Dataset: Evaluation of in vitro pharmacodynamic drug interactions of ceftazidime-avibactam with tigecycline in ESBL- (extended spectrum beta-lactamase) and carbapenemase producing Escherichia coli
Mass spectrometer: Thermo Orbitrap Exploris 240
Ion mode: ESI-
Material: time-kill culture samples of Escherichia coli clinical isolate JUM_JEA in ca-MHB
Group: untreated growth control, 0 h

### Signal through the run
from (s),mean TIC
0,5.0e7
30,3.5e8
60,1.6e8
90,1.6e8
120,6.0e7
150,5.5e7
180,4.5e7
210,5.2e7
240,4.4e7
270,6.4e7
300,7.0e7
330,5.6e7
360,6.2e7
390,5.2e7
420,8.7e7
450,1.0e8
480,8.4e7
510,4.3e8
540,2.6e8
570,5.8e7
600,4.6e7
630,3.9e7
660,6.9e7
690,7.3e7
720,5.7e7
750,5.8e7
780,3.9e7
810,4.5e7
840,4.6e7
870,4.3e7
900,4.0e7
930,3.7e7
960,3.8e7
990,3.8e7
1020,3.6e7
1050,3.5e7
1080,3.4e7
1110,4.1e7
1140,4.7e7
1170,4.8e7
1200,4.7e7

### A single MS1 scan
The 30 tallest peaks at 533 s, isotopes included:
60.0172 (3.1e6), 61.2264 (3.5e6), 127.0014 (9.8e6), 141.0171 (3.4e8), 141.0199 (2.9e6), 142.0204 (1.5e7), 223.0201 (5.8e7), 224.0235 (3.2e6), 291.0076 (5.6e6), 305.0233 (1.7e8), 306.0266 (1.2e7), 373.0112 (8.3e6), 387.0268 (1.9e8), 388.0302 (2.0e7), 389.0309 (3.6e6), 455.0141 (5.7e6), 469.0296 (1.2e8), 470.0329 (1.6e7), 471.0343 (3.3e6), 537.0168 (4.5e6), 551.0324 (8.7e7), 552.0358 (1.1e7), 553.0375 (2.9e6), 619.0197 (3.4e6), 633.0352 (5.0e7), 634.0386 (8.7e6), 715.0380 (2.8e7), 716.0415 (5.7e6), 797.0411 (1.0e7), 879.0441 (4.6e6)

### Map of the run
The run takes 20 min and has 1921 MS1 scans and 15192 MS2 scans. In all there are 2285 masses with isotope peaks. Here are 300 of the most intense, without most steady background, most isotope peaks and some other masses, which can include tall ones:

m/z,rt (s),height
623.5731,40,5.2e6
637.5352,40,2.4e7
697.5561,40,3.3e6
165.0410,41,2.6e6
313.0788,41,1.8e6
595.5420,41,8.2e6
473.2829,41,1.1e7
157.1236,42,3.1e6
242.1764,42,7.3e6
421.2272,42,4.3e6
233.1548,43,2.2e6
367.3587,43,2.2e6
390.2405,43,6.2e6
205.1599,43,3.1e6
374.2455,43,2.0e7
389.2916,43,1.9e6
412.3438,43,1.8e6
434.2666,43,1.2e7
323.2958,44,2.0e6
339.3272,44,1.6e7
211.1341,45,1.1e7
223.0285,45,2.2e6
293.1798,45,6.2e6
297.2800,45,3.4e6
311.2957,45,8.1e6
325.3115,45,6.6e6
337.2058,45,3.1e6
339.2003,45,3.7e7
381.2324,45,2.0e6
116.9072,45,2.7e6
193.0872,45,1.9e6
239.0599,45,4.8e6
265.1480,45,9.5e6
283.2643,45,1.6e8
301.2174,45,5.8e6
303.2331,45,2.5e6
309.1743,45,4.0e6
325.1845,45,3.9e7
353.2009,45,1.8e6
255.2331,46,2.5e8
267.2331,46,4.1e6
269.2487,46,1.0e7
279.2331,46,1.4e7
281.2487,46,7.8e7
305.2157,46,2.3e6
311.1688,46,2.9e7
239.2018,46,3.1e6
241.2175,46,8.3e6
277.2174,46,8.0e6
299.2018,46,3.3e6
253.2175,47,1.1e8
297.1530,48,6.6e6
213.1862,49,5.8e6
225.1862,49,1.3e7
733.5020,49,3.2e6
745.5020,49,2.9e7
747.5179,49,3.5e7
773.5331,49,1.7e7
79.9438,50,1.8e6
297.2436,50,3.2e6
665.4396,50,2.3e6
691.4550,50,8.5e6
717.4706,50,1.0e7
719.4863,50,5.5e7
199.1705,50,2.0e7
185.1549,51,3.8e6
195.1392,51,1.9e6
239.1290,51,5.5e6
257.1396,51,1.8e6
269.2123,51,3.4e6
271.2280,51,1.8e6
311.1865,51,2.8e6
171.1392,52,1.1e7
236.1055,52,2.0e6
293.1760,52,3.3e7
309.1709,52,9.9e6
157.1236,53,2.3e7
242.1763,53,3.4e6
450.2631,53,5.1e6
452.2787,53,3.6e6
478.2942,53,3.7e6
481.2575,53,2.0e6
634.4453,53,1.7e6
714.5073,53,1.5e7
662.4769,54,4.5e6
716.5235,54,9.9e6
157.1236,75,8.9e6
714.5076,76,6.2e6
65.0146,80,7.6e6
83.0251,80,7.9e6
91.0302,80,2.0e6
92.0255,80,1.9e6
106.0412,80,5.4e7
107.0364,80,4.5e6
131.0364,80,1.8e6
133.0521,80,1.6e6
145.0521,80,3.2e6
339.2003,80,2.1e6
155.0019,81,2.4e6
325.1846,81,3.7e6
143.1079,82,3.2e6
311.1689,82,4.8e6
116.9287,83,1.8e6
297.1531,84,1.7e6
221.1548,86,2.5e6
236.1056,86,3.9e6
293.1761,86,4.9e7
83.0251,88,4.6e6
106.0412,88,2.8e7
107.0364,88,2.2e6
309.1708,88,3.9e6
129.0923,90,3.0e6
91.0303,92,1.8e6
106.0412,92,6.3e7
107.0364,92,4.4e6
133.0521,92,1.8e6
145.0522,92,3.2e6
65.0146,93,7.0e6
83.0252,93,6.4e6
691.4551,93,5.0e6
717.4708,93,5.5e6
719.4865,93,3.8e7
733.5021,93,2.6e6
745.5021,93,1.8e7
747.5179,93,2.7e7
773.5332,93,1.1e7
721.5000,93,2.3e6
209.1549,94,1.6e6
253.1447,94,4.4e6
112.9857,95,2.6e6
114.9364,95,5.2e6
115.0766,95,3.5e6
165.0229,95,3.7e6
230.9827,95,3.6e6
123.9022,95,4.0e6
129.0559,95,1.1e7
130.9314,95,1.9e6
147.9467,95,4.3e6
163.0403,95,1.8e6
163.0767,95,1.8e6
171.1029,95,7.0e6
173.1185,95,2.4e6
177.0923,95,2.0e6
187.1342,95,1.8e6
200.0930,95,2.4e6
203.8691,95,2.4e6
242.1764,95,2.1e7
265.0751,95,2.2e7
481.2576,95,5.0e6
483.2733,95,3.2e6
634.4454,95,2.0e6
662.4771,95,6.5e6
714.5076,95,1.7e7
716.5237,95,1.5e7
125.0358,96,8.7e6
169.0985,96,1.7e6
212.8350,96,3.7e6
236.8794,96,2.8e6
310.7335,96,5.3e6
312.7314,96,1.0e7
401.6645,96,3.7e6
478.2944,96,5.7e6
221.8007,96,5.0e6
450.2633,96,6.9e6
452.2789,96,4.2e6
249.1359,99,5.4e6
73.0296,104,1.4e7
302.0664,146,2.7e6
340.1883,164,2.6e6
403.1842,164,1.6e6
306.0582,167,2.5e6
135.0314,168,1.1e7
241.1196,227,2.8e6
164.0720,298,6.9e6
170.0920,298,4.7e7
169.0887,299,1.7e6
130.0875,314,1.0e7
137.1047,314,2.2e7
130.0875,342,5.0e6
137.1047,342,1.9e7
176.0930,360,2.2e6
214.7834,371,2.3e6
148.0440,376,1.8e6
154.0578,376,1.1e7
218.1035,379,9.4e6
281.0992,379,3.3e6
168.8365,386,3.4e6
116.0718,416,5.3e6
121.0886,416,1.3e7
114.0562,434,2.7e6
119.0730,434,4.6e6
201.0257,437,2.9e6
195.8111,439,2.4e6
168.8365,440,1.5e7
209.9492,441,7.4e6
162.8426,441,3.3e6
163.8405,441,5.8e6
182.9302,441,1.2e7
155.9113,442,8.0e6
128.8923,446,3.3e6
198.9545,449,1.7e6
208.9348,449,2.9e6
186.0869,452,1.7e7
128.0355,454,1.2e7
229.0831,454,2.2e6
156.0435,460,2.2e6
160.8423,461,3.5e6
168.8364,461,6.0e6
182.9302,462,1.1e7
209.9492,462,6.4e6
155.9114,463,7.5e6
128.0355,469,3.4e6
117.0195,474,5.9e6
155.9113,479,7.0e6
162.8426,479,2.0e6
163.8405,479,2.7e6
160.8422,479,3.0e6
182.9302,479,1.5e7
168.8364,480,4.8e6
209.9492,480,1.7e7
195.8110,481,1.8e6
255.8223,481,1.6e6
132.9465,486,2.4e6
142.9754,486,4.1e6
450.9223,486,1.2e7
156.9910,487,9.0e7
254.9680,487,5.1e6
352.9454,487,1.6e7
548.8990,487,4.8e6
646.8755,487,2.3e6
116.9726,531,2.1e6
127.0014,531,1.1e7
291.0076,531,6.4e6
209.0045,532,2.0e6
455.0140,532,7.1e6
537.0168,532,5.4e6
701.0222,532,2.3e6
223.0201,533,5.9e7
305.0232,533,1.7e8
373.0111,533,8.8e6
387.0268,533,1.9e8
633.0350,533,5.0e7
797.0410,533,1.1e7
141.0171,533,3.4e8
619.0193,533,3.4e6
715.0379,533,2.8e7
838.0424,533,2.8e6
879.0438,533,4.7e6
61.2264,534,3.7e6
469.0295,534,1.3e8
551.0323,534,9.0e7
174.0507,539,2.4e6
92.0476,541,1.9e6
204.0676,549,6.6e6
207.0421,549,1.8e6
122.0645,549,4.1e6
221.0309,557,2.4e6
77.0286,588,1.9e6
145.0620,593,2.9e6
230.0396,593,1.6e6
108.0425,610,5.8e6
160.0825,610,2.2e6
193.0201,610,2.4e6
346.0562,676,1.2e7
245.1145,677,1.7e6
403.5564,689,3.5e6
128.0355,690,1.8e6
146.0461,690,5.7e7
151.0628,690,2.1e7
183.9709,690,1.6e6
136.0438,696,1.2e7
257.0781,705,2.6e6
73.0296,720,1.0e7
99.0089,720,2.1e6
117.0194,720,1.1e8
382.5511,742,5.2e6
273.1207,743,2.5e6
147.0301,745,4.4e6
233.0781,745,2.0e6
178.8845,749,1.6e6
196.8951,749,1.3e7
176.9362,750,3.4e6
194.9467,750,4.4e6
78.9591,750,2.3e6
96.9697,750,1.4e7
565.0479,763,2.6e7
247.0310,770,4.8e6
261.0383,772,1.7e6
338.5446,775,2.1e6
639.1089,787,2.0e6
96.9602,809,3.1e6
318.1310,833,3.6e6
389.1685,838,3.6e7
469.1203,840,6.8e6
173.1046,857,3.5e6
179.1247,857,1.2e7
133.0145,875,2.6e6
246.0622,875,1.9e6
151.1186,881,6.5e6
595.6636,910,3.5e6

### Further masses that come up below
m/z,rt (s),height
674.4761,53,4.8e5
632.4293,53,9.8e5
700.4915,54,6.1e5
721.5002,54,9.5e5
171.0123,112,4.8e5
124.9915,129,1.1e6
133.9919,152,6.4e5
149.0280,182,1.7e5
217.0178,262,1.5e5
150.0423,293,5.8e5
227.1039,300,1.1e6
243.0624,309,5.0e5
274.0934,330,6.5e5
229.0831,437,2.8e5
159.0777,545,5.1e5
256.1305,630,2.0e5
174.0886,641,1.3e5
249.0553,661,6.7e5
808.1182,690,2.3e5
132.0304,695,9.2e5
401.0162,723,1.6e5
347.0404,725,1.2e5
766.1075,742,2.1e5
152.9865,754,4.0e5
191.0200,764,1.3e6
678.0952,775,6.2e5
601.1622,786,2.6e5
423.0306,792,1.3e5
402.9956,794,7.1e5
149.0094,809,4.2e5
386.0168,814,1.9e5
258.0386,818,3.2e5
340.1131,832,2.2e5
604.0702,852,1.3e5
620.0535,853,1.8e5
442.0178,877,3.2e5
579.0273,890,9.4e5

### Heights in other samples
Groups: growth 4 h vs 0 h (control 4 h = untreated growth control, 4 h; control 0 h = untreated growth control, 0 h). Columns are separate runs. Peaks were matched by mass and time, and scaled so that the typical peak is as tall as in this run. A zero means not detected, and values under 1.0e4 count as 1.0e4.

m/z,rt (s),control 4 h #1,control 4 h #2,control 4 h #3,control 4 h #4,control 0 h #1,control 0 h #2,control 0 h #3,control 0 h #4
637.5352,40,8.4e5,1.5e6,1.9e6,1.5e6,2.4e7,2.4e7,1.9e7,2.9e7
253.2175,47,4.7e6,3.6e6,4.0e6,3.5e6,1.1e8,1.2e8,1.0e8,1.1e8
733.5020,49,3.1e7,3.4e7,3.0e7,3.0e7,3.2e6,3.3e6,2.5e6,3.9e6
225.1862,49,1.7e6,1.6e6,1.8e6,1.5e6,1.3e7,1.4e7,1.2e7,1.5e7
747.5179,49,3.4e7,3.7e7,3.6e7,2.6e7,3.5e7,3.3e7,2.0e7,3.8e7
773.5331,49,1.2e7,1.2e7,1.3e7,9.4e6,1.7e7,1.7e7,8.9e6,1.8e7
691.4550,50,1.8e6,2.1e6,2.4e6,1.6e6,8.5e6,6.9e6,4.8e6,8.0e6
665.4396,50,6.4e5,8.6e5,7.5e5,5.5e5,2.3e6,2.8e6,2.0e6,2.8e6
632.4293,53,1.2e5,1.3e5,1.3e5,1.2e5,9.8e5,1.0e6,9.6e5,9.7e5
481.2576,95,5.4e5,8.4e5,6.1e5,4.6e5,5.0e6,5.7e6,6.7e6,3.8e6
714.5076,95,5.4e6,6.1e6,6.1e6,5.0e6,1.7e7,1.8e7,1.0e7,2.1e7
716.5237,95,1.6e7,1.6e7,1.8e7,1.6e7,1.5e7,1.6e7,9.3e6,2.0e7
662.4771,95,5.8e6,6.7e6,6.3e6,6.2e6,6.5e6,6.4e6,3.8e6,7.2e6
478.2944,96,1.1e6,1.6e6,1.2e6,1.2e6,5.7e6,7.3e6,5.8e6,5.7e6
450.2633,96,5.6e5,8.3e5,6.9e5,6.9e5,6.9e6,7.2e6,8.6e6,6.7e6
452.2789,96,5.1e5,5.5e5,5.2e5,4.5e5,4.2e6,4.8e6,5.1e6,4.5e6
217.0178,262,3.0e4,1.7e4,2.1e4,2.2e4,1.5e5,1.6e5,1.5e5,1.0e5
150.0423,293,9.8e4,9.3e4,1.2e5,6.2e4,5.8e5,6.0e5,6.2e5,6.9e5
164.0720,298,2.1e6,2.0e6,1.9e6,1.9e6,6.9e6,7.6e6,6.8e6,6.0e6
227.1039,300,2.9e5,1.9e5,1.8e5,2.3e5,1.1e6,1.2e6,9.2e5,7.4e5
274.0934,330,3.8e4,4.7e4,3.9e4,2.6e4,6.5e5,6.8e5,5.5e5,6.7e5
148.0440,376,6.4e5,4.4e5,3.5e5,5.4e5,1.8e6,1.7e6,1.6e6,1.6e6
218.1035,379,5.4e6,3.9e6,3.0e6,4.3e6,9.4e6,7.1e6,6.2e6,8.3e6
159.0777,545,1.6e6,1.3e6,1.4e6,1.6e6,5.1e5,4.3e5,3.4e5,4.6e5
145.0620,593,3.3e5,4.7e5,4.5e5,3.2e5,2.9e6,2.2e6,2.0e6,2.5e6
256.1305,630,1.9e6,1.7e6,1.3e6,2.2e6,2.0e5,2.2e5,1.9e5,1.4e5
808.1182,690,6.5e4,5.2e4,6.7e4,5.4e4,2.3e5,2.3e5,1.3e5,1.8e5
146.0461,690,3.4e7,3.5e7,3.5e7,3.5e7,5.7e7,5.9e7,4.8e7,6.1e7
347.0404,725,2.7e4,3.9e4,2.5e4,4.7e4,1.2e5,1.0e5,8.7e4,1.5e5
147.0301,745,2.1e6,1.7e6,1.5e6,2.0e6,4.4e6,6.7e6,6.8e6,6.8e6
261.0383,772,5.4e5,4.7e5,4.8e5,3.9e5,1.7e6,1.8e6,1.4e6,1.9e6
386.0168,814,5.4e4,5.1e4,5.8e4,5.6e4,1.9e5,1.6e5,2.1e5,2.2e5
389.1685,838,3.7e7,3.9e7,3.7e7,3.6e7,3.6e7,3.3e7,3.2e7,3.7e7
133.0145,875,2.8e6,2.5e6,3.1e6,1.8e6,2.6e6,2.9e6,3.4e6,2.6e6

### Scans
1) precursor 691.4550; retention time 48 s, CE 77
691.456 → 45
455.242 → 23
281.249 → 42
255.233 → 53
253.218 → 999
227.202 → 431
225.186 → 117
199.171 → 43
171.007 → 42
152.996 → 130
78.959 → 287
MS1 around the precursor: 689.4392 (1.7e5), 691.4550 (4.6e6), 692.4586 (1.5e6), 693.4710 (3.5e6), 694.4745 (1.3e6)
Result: Fragments are those of a phosphatidylglycerol (or its isomer BMP). Mass fits PG 14:0_16:1, C36H69O10P, as [M-H]-. Chain lengths come from the fragments; sn-positions and double-bond positions are open.
Fragment ions: 78.959 O3P- | 152.996 C3H6O5P- | 171.007 C3H8O6P- | 199.171 C12H23O2- | 225.186 C14H25O2- | 227.202 C14H27O2- | 253.218 C16H29O2- | 255.233 C16H31O2- | 281.249 C18H33O2- | 691.456 C36H68O10P- precursor

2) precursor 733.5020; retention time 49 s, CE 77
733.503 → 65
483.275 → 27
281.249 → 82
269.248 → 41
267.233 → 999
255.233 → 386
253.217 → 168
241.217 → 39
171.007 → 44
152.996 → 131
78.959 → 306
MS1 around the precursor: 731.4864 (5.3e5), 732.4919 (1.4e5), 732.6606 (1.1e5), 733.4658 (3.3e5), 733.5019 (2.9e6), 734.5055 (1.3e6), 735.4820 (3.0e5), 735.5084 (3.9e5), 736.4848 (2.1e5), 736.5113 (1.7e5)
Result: Fragments are those of a phosphatidylglycerol (or its isomer BMP). Mass fits PG 16:0_17:1, C39H75O10P, as [M-H]-. Double-bond positions are not determined.
Fragment ions: 78.959 O3P- | 152.996 C3H6O5P- | 171.007 C3H8O6P- | 253.217 C16H29O2- | 255.233 C16H31O2- | 267.233 C17H31O2- | 269.248 C17H33O2- | 281.249 C18H33O2- | 733.503 C39H74O10P- precursor

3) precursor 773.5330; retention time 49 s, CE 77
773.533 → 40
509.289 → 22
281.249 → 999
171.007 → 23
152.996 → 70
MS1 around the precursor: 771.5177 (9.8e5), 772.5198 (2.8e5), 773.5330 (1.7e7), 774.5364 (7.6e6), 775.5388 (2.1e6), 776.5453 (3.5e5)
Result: Level 3: PG 18:1_18:1 | C42H79O10P | [M-H]-. Double-bond positions are not determined.
Fragment ions: 152.996 C3H6O5P- | 281.249 C18H33O2- | 773.533 C42H78O10P- precursor

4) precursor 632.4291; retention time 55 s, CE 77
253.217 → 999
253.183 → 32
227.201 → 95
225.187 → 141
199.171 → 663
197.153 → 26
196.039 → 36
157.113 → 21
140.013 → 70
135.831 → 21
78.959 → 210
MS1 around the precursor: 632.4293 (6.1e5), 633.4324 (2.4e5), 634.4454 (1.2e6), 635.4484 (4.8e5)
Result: phosphatidylethanolamine; PE 12:0_16:1; C33H64NO8P; [M-H]-.
Fragment ions: 78.959 O3P- | 140.013 C2H7NO4P- | 199.171 C12H23O2- | 225.187 C14H25O2- | 227.201 C14H27O2- | 253.217 C16H29O2-

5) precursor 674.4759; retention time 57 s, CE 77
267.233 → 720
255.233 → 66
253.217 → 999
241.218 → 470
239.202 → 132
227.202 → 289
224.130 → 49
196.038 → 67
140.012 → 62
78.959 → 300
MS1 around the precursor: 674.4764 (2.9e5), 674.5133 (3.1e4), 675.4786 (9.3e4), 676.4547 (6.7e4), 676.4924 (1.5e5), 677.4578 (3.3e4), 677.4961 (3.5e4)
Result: [M-H]- of PE 31:1, C36H70NO8P (rule-based lipid annotation).
Fragment ions: 78.959 O3P- | 140.012 C2H7NO4P- | 196.038 C5H11NO5P- | 224.130 C12H18NO3- | 227.202 C14H27O2- | 239.202 C15H27O2- | 241.218 C15H29O2- | 253.217 C16H29O2- | 255.233 C16H31O2- | 267.233 C17H31O2-

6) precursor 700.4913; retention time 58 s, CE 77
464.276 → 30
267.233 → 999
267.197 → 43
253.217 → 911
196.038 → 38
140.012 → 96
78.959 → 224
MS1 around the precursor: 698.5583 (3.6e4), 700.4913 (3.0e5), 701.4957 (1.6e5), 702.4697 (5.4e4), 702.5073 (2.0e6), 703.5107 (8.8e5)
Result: PE 16:1_17:1, C38H72NO8P, [M-H]-; phosphatidylethanolamine by its class-specific fragments. Chain lengths come from the fragments; sn-positions and double-bond positions are open.
Fragment ions: 78.959 O3P- | 140.012 C2H7NO4P- | 253.217 C16H29O2- | 267.197 C16H27O3- | 267.233 C17H31O2-

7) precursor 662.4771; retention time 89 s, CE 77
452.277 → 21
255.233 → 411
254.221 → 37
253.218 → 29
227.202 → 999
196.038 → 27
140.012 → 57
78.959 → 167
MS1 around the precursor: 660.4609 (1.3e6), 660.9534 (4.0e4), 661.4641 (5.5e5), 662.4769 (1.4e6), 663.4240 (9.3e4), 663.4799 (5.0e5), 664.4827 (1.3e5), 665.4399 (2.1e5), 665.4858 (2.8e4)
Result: Fragments are those of a phosphatidylethanolamine. Mass fits PE 14:0_16:0, C35H70NO8P, as [M-H]-.
Fragment ions: 78.959 O3P- | 140.012 C2H7NO4P- | 227.202 C14H27O2- | 255.233 C16H31O2-

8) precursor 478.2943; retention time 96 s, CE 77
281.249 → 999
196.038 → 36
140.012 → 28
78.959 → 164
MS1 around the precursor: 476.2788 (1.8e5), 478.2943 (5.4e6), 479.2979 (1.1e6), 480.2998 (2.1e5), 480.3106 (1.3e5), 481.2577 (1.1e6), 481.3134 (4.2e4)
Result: lysophosphatidylethanolamine; LPE 18:1; C23H46NO7P; [M-H]-. Double-bond position and branching are not determined.
Fragment ions: 78.959 O3P- | 281.249 C18H33O2- loss of C5H12NO5P

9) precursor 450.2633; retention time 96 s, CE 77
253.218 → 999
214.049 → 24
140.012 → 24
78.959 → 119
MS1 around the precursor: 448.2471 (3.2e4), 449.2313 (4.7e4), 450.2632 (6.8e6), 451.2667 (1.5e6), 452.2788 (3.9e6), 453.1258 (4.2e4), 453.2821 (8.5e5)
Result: Lipid: LPE 16:1 (C21H42NO7P, [M-H]-). The chain is known only by its carbons and double bonds.
Fragment ions: 78.959 O3P- | 253.218 C16H29O2- loss of C5H12NO5P

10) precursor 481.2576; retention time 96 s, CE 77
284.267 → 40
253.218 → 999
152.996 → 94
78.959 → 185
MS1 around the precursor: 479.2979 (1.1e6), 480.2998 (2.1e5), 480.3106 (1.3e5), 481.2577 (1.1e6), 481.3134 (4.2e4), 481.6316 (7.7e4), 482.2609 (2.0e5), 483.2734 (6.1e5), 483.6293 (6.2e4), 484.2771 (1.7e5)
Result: Probably LPG 16:1, C22H43O9P, as [M-H]-. (p = 0.86).
Fragment ions: 78.959 O3P- | 152.996 C3H6O5P- | 253.218 C16H29O2-

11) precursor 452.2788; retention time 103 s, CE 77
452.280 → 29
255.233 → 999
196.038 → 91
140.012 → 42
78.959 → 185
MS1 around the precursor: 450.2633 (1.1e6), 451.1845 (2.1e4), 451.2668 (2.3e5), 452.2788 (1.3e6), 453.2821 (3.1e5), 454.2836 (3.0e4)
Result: lysophosphatidylethanolamine; LPE 16:0; C21H44NO7P; [M-H]-.
Fragment ions: 78.959 O3P- | 140.012 C2H7NO4P- | 196.038 C5H11NO5P- | 255.233 C16H31O2- loss of C5H12NO5P | 452.280 C21H43NO7P- precursor

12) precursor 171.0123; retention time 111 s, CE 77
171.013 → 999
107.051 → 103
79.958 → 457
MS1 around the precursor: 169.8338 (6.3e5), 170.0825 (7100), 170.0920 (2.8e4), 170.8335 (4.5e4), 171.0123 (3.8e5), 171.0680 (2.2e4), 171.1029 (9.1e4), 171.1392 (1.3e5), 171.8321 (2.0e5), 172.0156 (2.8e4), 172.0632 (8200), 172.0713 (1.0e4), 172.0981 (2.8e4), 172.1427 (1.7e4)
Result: [M-H]- of C7H8O3S, probably p-Toluenesulfonic acid, Cc1ccc(S(=O)(=O)O)cc1. (p = 0.88). Class: Benzene and substituted derivatives.
Fragment ions: 107.051 C7H7O- loss of O2S | 171.013 C7H7O3S- precursor
Candidates for C7H8O3S [M-H]-, with the chance of each: 88% p-Toluenesulfonic acid, Cc1ccc(S(=O)(=O)O)cc1 | 5% 2-Methylbenzenesulfonic acid, Cc1ccccc1S(=O)(=O)O | 7% not listed

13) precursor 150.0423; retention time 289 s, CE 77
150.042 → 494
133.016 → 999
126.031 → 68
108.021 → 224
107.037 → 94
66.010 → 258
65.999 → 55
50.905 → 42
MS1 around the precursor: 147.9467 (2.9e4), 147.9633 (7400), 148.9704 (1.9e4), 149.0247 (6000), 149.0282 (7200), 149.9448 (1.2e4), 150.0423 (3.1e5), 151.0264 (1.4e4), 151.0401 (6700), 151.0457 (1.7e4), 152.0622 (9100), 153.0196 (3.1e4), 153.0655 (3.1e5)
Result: [M-H]-, C5H5N5O, Nc1nc(=O)c2[nH]cnc2[nH]1, guanine [level 2] Regioisomers cannot be ruled out by MS2.
Fragment ions: 107.037 C4H3N4- loss of HNCO | 108.021 C4H2N3O- loss of CH2N2 | 150.042 C5H4N5O- precursor

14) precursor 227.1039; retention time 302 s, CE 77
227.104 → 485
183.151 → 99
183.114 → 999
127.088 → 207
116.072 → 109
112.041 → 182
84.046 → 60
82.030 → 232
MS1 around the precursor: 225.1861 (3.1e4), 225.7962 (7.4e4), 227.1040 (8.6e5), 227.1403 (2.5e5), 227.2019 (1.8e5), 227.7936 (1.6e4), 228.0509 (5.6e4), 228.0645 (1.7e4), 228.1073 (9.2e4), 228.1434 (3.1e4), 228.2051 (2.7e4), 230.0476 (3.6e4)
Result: [M-H]- of C10H16N2O4; probably Pyroglutamylvaline, CC(C)C(NC(=O)C1CCC(=O)N1)C(=O)O or a near isomer. (p = 0.85).
Fragment ions: 82.030 C4H4NO- loss of C6H11NO3 | 84.046 C4H6NO- loss of C6H9NO3 | 112.041 C5H6NO2- loss of C5H9NO2 | 116.072 C5H10NO2- loss of C5H5NO2 | 127.088 C6H11N2O- loss of C4H4O3 | 183.114 C9H15N2O2- loss of CO2 | 227.104 C10H15N2O4- precursor

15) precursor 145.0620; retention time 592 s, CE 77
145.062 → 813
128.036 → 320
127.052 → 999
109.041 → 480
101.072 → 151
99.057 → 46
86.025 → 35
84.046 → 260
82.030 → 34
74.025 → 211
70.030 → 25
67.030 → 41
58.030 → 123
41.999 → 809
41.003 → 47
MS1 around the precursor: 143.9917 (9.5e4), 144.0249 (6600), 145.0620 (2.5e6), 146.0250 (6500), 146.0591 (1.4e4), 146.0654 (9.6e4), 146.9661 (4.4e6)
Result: [M-H]- of Glutamine (C5H10N2O3); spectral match. N=C(O)CCC(N)C(=O)O Alternative with the same formula: Ala-gly (CC(N)C(O)=NCC(=O)O).
Fragment ions: 41.999 CNO- loss of C4H9NO2 | 58.030 C2H4NO- loss of C3H5NO2 | 67.030 C3H3N2- loss of C2H6O3 | 70.030 C3H4NO- loss of C2H5NO2 | 74.025 C2H4NO2- loss of C3H5NO | 82.030 C4H4NO- loss of CH5NO2 | 84.046 C4H6NO- loss of CH3NO2 | 86.025 C3H4NO2- loss of C2H5NO | 99.057 C4H7N2O- loss of CH2O2 | 101.072 C4H9N2O- loss of CO2 | 109.041 C5H5N2O- loss of 2 H2O | 127.052 C5H7N2O2- loss of H2O | 128.036 C5H6NO3- loss of NH3 | 145.062 C5H9N2O3- precursor

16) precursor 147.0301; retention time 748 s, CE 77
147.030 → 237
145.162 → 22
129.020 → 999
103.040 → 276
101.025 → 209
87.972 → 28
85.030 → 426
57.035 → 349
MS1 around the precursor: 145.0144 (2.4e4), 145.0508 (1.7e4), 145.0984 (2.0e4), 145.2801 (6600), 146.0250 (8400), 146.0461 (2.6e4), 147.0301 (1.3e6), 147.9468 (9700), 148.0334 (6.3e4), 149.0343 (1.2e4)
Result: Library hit: 2-Hydroxyglutaric acid; C5H8O5; [M-H]-; O=C(O)CCC(O)C(=O)O. The isomer 3-Hydroxyglutaric acid (O=C(O)CC(O)CC(=O)O) fits about as well.
Fragment ions: 57.035 C3H5O- loss of C2H2O4 | 85.030 C4H5O2- loss of CH2O3 | 101.025 C4H5O3- loss of CH2O2 | 103.040 C4H7O3- loss of CO2 | 129.020 C5H5O4- loss of H2O | 147.030 C5H7O5- precursor

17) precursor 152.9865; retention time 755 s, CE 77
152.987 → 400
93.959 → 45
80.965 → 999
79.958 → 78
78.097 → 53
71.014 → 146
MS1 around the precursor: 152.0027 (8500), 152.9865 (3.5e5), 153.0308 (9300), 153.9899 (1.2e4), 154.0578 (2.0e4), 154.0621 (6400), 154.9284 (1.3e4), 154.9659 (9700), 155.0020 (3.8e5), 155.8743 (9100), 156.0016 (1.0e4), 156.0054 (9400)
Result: Tentatively 3-Sulfopropanoic acid, O=C(O)CCS(=O)(=O)O (C3H6O5S, [M-H]-). (p = 0.58).
Fragment ions: 71.014 C3H3O2- loss of H2O3S | 80.965 HO3S- loss of C3H4O2 | 152.987 C3H5O5S- precursor
Candidates for C3H6O5S [M-H]-, with the chance of each: 58% 3-Sulfopropanoic acid, O=C(O)CCS(=O)(=O)O | 5% 3-hydroxy-2-oxopropane-1-sulfonic acid, O=C(CO)CS(=O)(=O)O | 37% not listed

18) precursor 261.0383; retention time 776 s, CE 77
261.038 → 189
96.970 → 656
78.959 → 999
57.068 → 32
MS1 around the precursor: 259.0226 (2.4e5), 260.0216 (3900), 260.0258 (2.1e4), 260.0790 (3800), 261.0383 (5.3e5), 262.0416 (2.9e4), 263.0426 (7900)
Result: [M-H]- of C6H15O9P; probably Sorbitol-6-phosphate, O=P(O)(O)OCC(O)C(O)C(O)C(O)CO or a near isomer. (p = 0.83). Class: Organic phosphoric acids and derivatives.
Fragment ions: 78.959 O3P- loss of C6H14O6 | 96.970 H2O4P- loss of C6H12O5 | 261.038 C6H14O9P- precursor
Candidates for C6H15O9P [M-H]-, with the chance of each: 48% Sorbitol-6-phosphate, O=P(O)(O)OCC(O)C(O)C(O)C(O)CO | 6% glucitol 3-phosphate, O=P(O)(O)OC(C(O)CO)C(O)C(O)CO | 46% not listed

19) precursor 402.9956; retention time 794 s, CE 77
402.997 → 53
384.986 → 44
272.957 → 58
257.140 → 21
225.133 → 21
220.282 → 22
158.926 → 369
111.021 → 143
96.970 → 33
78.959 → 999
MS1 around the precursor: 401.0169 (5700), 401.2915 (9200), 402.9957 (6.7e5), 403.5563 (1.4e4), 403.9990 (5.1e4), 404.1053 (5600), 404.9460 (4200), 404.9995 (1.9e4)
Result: Level 2: Uridine 5'-diphosphate | C9H14N2O12P2 | [M-H]- | OP(=O)(O)OP(=O)(O)OCC1OC(n2ccc(=O)[nH]c2=O)C(O)C1O.
Fragment ions: 78.959 O3P- metaphosphate | 96.970 H2O4P- dihydrogen phosphate | 111.021 C4H3N2O2- (*n1ccc(=O)[nH]c1=O) | 402.997 C9H13N2O12P2- precursor

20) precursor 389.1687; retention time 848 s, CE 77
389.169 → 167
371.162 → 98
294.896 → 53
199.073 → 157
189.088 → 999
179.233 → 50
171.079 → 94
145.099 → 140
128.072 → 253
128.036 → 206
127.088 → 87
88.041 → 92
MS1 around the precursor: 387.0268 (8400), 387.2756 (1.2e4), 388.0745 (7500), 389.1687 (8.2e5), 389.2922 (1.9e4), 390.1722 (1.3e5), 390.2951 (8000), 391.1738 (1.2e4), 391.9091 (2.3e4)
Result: [M-H]- of C15H26N4O8; probably alanyl-gamma-glutamyl-meso-diaminopimelic acid, CC(N)C(=O)NC(CCC(=O)NC(CCCC(N)C(=O)O)C(=O)O)C(=O)O or a near isomer. (p = 0.75).
Fragment ions: 88.041 C3H6NO2- | 127.088 C6H11N2O- | 128.036 C5H6NO3- | 128.072 C6H10NO2- | 145.099 C6H13N2O2- | 189.088 C7H13N2O4- | 199.073 C8H11N2O4- loss of C7H14N2O4 | 389.169 C15H25N4O8- precursor

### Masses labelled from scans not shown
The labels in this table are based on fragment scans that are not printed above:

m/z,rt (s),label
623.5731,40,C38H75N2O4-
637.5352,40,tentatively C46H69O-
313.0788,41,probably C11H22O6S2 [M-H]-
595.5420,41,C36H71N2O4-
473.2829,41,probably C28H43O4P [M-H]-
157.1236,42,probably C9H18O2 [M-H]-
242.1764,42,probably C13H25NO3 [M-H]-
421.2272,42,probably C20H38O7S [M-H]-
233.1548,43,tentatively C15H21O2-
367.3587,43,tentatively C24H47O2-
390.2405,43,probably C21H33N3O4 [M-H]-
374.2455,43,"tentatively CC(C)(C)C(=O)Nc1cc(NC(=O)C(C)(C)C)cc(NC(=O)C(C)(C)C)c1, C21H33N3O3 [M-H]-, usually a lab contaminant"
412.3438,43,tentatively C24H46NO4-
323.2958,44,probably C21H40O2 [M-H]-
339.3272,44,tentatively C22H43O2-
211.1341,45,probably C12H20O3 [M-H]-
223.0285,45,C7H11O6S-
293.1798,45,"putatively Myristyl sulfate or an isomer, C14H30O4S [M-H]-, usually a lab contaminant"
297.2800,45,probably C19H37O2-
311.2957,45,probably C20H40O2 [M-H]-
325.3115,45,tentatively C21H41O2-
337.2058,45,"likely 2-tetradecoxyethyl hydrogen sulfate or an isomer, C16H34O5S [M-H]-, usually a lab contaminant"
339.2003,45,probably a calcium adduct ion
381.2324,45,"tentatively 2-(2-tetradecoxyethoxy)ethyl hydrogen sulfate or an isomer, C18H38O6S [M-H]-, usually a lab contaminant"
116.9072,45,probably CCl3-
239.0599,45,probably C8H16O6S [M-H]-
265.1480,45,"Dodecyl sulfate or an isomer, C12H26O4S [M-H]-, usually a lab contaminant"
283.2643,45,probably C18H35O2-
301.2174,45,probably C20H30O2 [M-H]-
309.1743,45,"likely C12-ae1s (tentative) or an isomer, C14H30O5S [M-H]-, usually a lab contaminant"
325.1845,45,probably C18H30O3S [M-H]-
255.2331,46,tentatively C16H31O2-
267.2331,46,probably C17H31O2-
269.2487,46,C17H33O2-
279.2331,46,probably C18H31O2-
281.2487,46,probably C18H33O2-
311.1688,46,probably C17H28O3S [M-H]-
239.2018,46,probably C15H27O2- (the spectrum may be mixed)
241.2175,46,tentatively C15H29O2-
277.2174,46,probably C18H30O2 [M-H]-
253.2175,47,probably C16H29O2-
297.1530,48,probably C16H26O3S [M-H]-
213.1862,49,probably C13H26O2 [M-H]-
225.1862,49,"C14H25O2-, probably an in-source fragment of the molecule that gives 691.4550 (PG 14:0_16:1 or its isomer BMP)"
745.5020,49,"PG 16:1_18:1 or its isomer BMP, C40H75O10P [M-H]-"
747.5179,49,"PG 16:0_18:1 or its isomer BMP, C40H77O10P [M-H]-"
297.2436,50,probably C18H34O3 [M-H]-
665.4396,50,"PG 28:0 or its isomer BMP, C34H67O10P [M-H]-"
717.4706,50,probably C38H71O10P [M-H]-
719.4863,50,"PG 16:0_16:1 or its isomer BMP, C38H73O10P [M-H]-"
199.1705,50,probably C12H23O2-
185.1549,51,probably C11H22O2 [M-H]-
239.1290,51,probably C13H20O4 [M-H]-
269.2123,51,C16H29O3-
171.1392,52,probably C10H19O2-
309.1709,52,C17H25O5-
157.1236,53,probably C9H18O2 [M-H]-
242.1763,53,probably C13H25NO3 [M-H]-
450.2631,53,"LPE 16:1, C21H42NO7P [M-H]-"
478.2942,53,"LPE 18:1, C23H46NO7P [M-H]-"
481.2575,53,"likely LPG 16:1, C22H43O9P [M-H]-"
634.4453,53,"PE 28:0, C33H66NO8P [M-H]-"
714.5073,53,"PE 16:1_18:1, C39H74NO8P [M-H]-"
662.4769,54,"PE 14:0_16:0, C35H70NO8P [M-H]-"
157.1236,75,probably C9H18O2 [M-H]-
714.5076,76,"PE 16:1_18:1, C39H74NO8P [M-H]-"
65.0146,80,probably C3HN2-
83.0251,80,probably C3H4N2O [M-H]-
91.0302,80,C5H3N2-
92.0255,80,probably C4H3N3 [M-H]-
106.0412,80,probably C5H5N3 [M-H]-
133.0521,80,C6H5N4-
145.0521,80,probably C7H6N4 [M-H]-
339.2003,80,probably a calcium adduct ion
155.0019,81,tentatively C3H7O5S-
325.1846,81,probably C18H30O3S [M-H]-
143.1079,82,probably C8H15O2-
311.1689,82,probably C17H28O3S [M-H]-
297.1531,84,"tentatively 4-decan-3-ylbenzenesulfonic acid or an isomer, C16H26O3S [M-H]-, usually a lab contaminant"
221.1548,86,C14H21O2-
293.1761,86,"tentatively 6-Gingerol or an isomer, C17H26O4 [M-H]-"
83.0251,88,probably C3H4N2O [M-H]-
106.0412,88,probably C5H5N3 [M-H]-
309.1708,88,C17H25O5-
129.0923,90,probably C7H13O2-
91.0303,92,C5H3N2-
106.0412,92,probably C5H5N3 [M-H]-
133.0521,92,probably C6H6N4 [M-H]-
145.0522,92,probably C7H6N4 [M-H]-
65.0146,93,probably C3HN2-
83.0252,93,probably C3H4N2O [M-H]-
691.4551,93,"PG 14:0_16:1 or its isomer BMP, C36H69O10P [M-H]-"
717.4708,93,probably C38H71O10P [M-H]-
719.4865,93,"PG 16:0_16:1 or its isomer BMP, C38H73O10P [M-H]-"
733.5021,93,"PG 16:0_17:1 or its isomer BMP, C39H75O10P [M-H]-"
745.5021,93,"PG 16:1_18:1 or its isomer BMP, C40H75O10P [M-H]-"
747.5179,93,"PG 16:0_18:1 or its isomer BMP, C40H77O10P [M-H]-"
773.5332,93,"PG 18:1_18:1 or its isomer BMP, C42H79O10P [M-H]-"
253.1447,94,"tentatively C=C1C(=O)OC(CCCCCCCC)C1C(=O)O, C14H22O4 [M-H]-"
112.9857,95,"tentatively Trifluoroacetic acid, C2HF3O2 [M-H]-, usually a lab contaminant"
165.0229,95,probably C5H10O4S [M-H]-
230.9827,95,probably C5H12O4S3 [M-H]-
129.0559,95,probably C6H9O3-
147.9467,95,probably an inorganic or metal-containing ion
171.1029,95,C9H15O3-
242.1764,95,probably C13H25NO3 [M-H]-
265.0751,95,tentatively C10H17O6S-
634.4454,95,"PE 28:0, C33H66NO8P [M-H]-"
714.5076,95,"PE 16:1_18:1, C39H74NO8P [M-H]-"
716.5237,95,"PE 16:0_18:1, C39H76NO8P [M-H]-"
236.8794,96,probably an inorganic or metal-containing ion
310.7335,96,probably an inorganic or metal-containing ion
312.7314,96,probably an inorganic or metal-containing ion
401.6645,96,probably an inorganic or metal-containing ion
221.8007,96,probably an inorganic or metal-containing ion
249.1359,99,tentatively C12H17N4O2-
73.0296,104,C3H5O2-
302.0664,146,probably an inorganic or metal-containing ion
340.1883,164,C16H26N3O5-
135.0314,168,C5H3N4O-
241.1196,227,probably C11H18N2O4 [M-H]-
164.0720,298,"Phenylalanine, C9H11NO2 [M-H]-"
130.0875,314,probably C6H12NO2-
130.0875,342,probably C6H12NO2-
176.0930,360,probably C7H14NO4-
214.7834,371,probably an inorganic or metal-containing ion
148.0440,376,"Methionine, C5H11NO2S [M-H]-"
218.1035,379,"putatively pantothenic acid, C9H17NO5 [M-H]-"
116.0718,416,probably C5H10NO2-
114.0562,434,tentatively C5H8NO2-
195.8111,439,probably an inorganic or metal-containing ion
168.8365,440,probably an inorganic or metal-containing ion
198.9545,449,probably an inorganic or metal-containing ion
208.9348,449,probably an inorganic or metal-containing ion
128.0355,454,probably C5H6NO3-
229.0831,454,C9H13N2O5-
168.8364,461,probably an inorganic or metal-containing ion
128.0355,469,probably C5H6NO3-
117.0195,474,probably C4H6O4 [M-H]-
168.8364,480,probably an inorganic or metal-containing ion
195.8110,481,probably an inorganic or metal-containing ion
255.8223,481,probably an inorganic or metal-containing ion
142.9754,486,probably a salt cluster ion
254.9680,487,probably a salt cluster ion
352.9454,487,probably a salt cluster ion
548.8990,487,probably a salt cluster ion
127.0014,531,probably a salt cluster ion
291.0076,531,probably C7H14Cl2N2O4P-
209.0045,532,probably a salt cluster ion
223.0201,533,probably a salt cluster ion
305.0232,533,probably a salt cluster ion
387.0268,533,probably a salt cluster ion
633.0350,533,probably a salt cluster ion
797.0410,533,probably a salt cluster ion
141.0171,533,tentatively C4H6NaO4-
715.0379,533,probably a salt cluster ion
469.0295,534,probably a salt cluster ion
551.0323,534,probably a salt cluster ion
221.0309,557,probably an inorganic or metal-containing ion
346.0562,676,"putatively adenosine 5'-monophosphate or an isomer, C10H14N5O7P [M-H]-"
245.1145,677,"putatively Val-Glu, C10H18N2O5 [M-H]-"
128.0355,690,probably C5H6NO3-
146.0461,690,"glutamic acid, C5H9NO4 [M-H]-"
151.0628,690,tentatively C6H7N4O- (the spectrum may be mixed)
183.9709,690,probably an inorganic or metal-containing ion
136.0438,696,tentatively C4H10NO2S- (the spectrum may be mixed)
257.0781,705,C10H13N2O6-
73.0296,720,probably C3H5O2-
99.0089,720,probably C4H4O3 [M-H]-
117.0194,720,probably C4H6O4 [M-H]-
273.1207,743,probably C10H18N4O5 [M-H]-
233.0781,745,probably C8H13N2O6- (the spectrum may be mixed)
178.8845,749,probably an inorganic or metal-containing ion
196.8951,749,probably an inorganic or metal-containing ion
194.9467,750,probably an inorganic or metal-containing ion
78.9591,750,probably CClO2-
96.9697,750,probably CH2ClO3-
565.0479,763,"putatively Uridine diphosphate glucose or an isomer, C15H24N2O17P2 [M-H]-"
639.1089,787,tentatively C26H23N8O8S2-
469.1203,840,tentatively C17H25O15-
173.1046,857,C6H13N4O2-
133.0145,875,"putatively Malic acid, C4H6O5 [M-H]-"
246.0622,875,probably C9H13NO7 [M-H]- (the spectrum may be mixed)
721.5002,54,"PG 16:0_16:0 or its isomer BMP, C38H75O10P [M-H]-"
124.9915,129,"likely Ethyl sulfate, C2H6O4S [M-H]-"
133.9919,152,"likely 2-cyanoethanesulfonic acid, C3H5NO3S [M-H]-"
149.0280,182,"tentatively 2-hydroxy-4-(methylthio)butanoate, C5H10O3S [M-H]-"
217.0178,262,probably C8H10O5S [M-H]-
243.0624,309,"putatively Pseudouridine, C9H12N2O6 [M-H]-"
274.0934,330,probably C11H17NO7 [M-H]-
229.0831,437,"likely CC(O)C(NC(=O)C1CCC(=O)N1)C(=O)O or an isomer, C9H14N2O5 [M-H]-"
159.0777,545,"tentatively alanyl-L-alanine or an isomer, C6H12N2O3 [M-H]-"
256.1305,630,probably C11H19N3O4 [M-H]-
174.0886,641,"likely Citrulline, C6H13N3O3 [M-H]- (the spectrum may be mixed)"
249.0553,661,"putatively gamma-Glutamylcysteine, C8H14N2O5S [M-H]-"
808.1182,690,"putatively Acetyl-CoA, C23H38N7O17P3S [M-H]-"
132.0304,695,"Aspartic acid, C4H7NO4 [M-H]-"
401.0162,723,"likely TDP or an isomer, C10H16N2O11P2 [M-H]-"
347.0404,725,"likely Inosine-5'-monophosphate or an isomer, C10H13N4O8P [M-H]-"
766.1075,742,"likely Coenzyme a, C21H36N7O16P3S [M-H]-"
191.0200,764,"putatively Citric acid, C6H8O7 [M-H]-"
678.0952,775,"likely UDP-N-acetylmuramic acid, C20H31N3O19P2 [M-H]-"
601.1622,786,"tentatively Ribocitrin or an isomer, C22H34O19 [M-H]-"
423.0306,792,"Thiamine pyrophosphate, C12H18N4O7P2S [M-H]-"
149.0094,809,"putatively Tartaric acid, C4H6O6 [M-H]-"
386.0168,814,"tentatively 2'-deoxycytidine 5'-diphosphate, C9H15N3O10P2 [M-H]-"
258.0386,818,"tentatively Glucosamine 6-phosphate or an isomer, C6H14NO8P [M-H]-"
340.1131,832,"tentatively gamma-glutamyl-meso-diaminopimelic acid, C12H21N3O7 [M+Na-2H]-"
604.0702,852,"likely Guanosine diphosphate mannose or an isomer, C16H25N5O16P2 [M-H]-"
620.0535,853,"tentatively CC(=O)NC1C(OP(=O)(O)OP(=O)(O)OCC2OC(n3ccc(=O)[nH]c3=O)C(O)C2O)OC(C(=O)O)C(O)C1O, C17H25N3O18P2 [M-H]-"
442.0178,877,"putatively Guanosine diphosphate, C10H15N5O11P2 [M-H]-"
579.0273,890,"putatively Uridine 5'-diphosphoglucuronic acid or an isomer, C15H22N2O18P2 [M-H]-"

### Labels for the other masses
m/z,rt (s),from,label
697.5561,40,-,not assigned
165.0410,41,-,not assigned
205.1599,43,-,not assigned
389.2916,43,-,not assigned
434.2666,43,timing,"probably [M+CH3COO]- of the molecule that gives 374.2455 (C21H33N3O3), usually a lab contaminant"
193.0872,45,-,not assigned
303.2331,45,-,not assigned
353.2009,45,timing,"probably [M+CH3COO]- of the molecule that gives 293.1798 (putatively Myristyl sulfate or an isomer), usually a lab contaminant"
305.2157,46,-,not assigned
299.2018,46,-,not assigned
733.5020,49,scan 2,"PG 16:0_17:1 or its isomer BMP, C39H75O10P [M-H]-"
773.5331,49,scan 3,"PG 18:1_18:1 or its isomer BMP, C42H79O10P [M-H]-"
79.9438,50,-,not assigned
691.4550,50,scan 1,"PG 14:0_16:1 or its isomer BMP, C36H69O10P [M-H]-"
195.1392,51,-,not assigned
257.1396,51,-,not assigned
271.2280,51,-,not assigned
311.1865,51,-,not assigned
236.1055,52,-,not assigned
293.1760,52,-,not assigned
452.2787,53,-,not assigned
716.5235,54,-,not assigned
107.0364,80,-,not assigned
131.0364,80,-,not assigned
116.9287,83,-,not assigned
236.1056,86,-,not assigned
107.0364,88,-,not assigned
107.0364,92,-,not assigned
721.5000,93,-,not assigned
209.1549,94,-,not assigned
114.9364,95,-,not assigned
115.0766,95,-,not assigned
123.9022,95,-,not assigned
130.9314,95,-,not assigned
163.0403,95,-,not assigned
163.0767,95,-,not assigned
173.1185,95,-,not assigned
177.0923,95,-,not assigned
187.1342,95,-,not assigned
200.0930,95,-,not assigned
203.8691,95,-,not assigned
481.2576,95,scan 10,"likely LPG 16:1, C22H43O9P [M-H]-"
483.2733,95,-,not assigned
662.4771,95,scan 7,"PE 14:0_16:0, C35H70NO8P [M-H]-"
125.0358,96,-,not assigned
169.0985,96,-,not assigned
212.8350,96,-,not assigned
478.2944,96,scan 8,"LPE 18:1, C23H46NO7P [M-H]-"
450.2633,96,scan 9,"LPE 16:1, C21H42NO7P [M-H]-"
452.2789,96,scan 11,"LPE 16:0, C21H44NO7P [M-H]-"
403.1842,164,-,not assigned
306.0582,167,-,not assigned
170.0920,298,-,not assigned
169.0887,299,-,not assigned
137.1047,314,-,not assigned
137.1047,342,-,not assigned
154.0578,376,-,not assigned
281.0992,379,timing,probably [M+NO3]- of the molecule that gives 218.1035 (putatively pantothenic acid)
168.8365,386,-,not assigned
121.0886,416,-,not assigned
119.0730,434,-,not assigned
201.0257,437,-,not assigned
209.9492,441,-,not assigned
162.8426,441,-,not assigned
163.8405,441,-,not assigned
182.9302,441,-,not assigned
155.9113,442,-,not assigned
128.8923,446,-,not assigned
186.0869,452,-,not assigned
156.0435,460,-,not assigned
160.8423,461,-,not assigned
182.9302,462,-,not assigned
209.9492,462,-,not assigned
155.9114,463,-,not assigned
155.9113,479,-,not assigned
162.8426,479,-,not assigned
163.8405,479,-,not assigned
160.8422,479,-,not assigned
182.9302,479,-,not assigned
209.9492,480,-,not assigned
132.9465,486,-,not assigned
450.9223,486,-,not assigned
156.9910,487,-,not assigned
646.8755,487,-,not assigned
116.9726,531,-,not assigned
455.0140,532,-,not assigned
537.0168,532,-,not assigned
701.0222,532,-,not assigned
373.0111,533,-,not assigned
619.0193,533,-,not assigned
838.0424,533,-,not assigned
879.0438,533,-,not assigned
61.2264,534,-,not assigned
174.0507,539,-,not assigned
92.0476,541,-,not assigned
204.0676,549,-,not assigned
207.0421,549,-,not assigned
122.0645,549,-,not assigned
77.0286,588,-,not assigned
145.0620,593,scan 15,"putatively Glutamine or an isomer, C5H10N2O3 [M-H]-"
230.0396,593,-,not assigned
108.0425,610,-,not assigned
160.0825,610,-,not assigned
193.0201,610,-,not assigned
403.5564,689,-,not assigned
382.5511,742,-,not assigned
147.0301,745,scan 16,"putatively 2-Hydroxyglutaric acid or an isomer, C5H8O5 [M-H]-"
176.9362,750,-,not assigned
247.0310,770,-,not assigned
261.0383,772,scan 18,"likely Sorbitol-6-phosphate or an isomer, C6H15O9P [M-H]-"
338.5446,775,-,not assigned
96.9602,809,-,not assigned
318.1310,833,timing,probably [M-H]- of the molecule that gives 340.1131 (tentatively gamma-glutamyl-meso-diaminopimelic acid)
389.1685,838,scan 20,"likely alanyl-gamma-glutamyl-meso-diaminopimelic acid or an isomer, C15H26N4O8 [M-H]-"
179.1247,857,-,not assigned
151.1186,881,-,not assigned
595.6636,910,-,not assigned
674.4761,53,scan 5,"PE 31:1, C36H70NO8P [M-H]-"
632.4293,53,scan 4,"PE 12:0_16:1, C33H64NO8P [M-H]-"
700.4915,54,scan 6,"PE 16:1_17:1, C38H72NO8P [M-H]-"
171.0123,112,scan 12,"likely p-Toluenesulfonic acid, C7H8O3S [M-H]-, usually a lab contaminant"
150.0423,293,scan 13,"putatively guanine, C5H5N5O [M-H]-"
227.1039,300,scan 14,"likely Pyroglutamylvaline or an isomer, C10H16N2O4 [M-H]-"
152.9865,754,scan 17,"tentatively 3-Sulfopropanoic acid, C3H6O5S [M-H]-"
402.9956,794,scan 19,"putatively Uridine 5'-diphosphate, C9H14N2O12P2 [M-H]-"

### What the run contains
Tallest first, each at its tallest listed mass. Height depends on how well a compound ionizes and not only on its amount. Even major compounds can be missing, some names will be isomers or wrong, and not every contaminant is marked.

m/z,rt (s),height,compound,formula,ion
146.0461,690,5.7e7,glutamic acid,C5H9NO4,[M-H]-
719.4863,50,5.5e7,PG 16:0_16:1 or its isomer BMP,C38H73O10P,[M-H]-
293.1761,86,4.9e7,tentatively 6-Gingerol or an isomer,C17H26O4,[M-H]-
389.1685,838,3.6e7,likely alanyl-gamma-glutamyl-meso-diaminopimelic acid or an isomer,C15H26N4O8,[M-H]-
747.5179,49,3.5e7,PG 16:0_18:1 or its isomer BMP,C40H77O10P,[M-H]-
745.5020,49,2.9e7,PG 16:1_18:1 or its isomer BMP,C40H75O10P,[M-H]-
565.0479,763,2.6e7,putatively Uridine diphosphate glucose or an isomer,C15H24N2O17P2,[M-H]-
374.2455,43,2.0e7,"tentatively CC(C)(C)C(=O)Nc1cc(NC(=O)C(C)(C)C)cc(NC(=O)C(C)(C)C)c1, usually a lab contaminant",C21H33N3O3,[M-H]-
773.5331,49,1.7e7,PG 18:1_18:1 or its isomer BMP,C42H79O10P,[M-H]-
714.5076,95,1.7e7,PE 16:1_18:1,C39H74NO8P,[M-H]-
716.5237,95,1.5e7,PE 16:0_18:1,C39H76NO8P,[M-H]-
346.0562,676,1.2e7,putatively adenosine 5'-monophosphate or an isomer,C10H14N5O7P,[M-H]-
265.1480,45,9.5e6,"Dodecyl sulfate or an isomer, usually a lab contaminant",C12H26O4S,[M-H]-
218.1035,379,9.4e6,putatively pantothenic acid,C9H17NO5,[M-H]-
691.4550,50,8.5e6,PG 14:0_16:1 or its isomer BMP,C36H69O10P,[M-H]-
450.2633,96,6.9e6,LPE 16:1,C21H42NO7P,[M-H]-
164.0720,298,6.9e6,Phenylalanine,C9H11NO2,[M-H]-
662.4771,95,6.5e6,PE 14:0_16:0,C35H70NO8P,[M-H]-
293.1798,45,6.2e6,"putatively Myristyl sulfate or an isomer, usually a lab contaminant",C14H30O4S,[M-H]-
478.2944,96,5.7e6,LPE 18:1,C23H46NO7P,[M-H]-
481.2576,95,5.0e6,likely LPG 16:1,C22H43O9P,[M-H]-
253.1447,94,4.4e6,tentatively C=C1C(=O)OC(CCCCCCCC)C1C(=O)O,C14H22O4,[M-H]-
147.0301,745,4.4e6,putatively 2-Hydroxyglutaric acid or an isomer,C5H8O5,[M-H]-
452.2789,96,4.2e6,LPE 16:0,C21H44NO7P,[M-H]-
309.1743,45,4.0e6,"likely C12-ae1s (tentative) or an isomer, usually a lab contaminant",C14H30O5S,[M-H]-
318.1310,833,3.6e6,tentatively gamma-glutamyl-meso-diaminopimelic acid,C12H21N3O7,probably [M-H]-
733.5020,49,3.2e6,PG 16:0_17:1 or its isomer BMP,C39H75O10P,[M-H]-
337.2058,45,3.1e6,"likely 2-tetradecoxyethyl hydrogen sulfate or an isomer, usually a lab contaminant",C16H34O5S,[M-H]-
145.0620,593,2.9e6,putatively Glutamine or an isomer,C5H10N2O3,[M-H]-
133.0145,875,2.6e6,putatively Malic acid,C4H6O5,[M-H]-
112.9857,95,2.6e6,"tentatively Trifluoroacetic acid, usually a lab contaminant",C2HF3O2,[M-H]-
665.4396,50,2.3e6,PG 28:0 or its isomer BMP,C34H67O10P,[M-H]-
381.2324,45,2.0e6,"tentatively 2-(2-tetradecoxyethoxy)ethyl hydrogen sulfate or an isomer, usually a lab contaminant",C18H38O6S,[M-H]-
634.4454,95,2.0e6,PE 28:0,C33H66NO8P,[M-H]-
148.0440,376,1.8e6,Methionine,C5H11NO2S,[M-H]-
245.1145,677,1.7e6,putatively Val-Glu,C10H18N2O5,[M-H]-
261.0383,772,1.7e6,likely Sorbitol-6-phosphate or an isomer,C6H15O9P,[M-H]-
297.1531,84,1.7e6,"tentatively 4-decan-3-ylbenzenesulfonic acid or an isomer, usually a lab contaminant",C16H26O3S,[M-H]-
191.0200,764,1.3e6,putatively Citric acid,C6H8O7,[M-H]-
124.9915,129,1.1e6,likely Ethyl sulfate,C2H6O4S,[M-H]-
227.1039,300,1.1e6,likely Pyroglutamylvaline or an isomer,C10H16N2O4,[M-H]-
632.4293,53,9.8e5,PE 12:0_16:1,C33H64NO8P,[M-H]-
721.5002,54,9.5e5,PG 16:0_16:0 or its isomer BMP,C38H75O10P,[M-H]-
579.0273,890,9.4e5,putatively Uridine 5'-diphosphoglucuronic acid or an isomer,C15H22N2O18P2,[M-H]-
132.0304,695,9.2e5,Aspartic acid,C4H7NO4,[M-H]-
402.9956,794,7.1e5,putatively Uridine 5'-diphosphate,C9H14N2O12P2,[M-H]-
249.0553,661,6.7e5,putatively gamma-Glutamylcysteine,C8H14N2O5S,[M-H]-
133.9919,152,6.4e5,likely 2-cyanoethanesulfonic acid,C3H5NO3S,[M-H]-
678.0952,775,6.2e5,likely UDP-N-acetylmuramic acid,C20H31N3O19P2,[M-H]-
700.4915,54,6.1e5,PE 16:1_17:1,C38H72NO8P,[M-H]-
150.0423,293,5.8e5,putatively guanine,C5H5N5O,[M-H]-
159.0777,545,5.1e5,tentatively alanyl-L-alanine or an isomer,C6H12N2O3,[M-H]-
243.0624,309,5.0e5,putatively Pseudouridine,C9H12N2O6,[M-H]-
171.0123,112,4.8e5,"likely p-Toluenesulfonic acid, usually a lab contaminant",C7H8O3S,[M-H]-
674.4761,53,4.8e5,PE 31:1,C36H70NO8P,[M-H]-
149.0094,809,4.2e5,putatively Tartaric acid,C4H6O6,[M-H]-
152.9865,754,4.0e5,tentatively 3-Sulfopropanoic acid,C3H6O5S,[M-H]-
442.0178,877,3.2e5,putatively Guanosine diphosphate,C10H15N5O11P2,[M-H]-
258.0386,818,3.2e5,tentatively Glucosamine 6-phosphate or an isomer,C6H14NO8P,[M-H]-
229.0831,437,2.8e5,likely CC(O)C(NC(=O)C1CCC(=O)N1)C(=O)O or an isomer,C9H14N2O5,[M-H]-
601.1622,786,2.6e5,tentatively Ribocitrin or an isomer,C22H34O19,[M-H]-
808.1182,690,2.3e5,putatively Acetyl-CoA,C23H38N7O17P3S,[M-H]-
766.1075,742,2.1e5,likely Coenzyme a,C21H36N7O16P3S,[M-H]-
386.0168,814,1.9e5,tentatively 2'-deoxycytidine 5'-diphosphate,C9H15N3O10P2,[M-H]-
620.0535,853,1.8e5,tentatively CC(=O)NC1C(OP(=O)(O)OP(=O)(O)OCC2OC(n3ccc(=O)[nH]c3=O)C(O)C2O)OC(C(=O)O)C(O)C1O,C17H25N3O18P2,[M-H]-
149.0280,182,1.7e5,tentatively 2-hydroxy-4-(methylthio)butanoate,C5H10O3S,[M-H]-
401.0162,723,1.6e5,likely TDP or an isomer,C10H16N2O11P2,[M-H]-
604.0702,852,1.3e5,likely Guanosine diphosphate mannose or an isomer,C16H25N5O16P2,[M-H]-
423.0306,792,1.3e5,Thiamine pyrophosphate,C12H18N4O7P2S,[M-H]-
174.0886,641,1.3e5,likely Citrulline (the spectrum may be mixed),C6H13N3O3,[M-H]-

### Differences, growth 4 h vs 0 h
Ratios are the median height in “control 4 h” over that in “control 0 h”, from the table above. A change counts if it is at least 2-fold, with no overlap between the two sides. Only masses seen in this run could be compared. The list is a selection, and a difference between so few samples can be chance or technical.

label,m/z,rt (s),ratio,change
"PG 16:0_17:1 or its isomer BMP, C39H75O10P [M-H]-",733.5020,49,9.4,higher in control 4 h
probably C11H19N3O4 [M-H]-,256.1305,630,9.2,higher in control 4 h
"tentatively alanyl-L-alanine or an isomer, C6H12N2O3 [M-H]-",159.0777,545,3.4,higher in control 4 h
"likely alanyl-gamma-glutamyl-meso-diaminopimelic acid or an isomer, C15H26N4O8 [M-H]-",389.1685,838,1.1,no clear change
"PE 16:0_18:1, C39H76NO8P [M-H]-",716.5237,95,1,no clear change
"PG 16:0_18:1 or its isomer BMP, C40H77O10P [M-H]-",747.5179,49,1,no clear change
"PE 14:0_16:0, C35H70NO8P [M-H]-",662.4771,95,0.97,no clear change
"putatively Malic acid, C4H6O5 [M-H]-",133.0145,875,0.96,no clear change
"PG 18:1_18:1 or its isomer BMP, C42H79O10P [M-H]-",773.5331,49,0.71,no clear change
"glutamic acid, C5H9NO4 [M-H]-",146.0461,690,0.6,no clear change
"putatively pantothenic acid, C9H17NO5 [M-H]-",218.1035,379,0.53,no clear change
"PE 16:1_18:1, C39H74NO8P [M-H]-",714.5076,95,0.33,lower in control 4 h
"likely Inosine-5'-monophosphate or an isomer, C10H13N4O8P [M-H]-",347.0404,725,0.3,lower in control 4 h
"Methionine, C5H11NO2S [M-H]-",148.0440,376,0.3,lower in control 4 h
"putatively Acetyl-CoA, C23H38N7O17P3S [M-H]-",808.1182,690,0.29,lower in control 4 h
"Phenylalanine, C9H11NO2 [M-H]-",164.0720,298,0.28,lower in control 4 h
"tentatively 2'-deoxycytidine 5'-diphosphate, C9H15N3O10P2 [M-H]-",386.0168,814,0.28,lower in control 4 h
"putatively 2-Hydroxyglutaric acid or an isomer, C5H8O5 [M-H]-",147.0301,745,0.27,lower in control 4 h
"PG 28:0 or its isomer BMP, C34H67O10P [M-H]-",665.4396,50,0.27,lower in control 4 h
"likely Sorbitol-6-phosphate or an isomer, C6H15O9P [M-H]-",261.0383,772,0.27,lower in control 4 h
"PG 14:0_16:1 or its isomer BMP, C36H69O10P [M-H]-",691.4550,50,0.26,lower in control 4 h
"LPE 18:1, C23H46NO7P [M-H]-",478.2944,96,0.21,lower in control 4 h
"likely Pyroglutamylvaline or an isomer, C10H16N2O4 [M-H]-",227.1039,300,0.21,lower in control 4 h
"putatively Glutamine or an isomer, C5H10N2O3 [M-H]-",145.0620,593,0.17,lower in control 4 h
"putatively guanine, C5H5N5O [M-H]-",150.0423,293,0.16,lower in control 4 h
probably C8H10O5S [M-H]-,217.0178,262,0.14,lower in control 4 h
"PE 12:0_16:1, C33H64NO8P [M-H]-",632.4293,53,0.13,lower in control 4 h
"C14H25O2-, probably an in-source fragment of the molecule that gives 691.4550 (PG 14:0_16:1 or its isomer BMP)",225.1862,49,0.12,lower in control 4 h
"LPE 16:0, C21H44NO7P [M-H]-",452.2789,96,0.11,lower in control 4 h
"likely LPG 16:1, C22H43O9P [M-H]-",481.2576,95,0.11,lower in control 4 h
"LPE 16:1, C21H42NO7P [M-H]-",450.2633,96,0.098,lower in control 4 h
tentatively C46H69O-,637.5352,40,0.062,lower in control 4 h
probably C11H17NO7 [M-H]-,274.0934,330,0.058,lower in control 4 h
probably C16H29O2-,253.2175,47,0.035,lower in control 4 h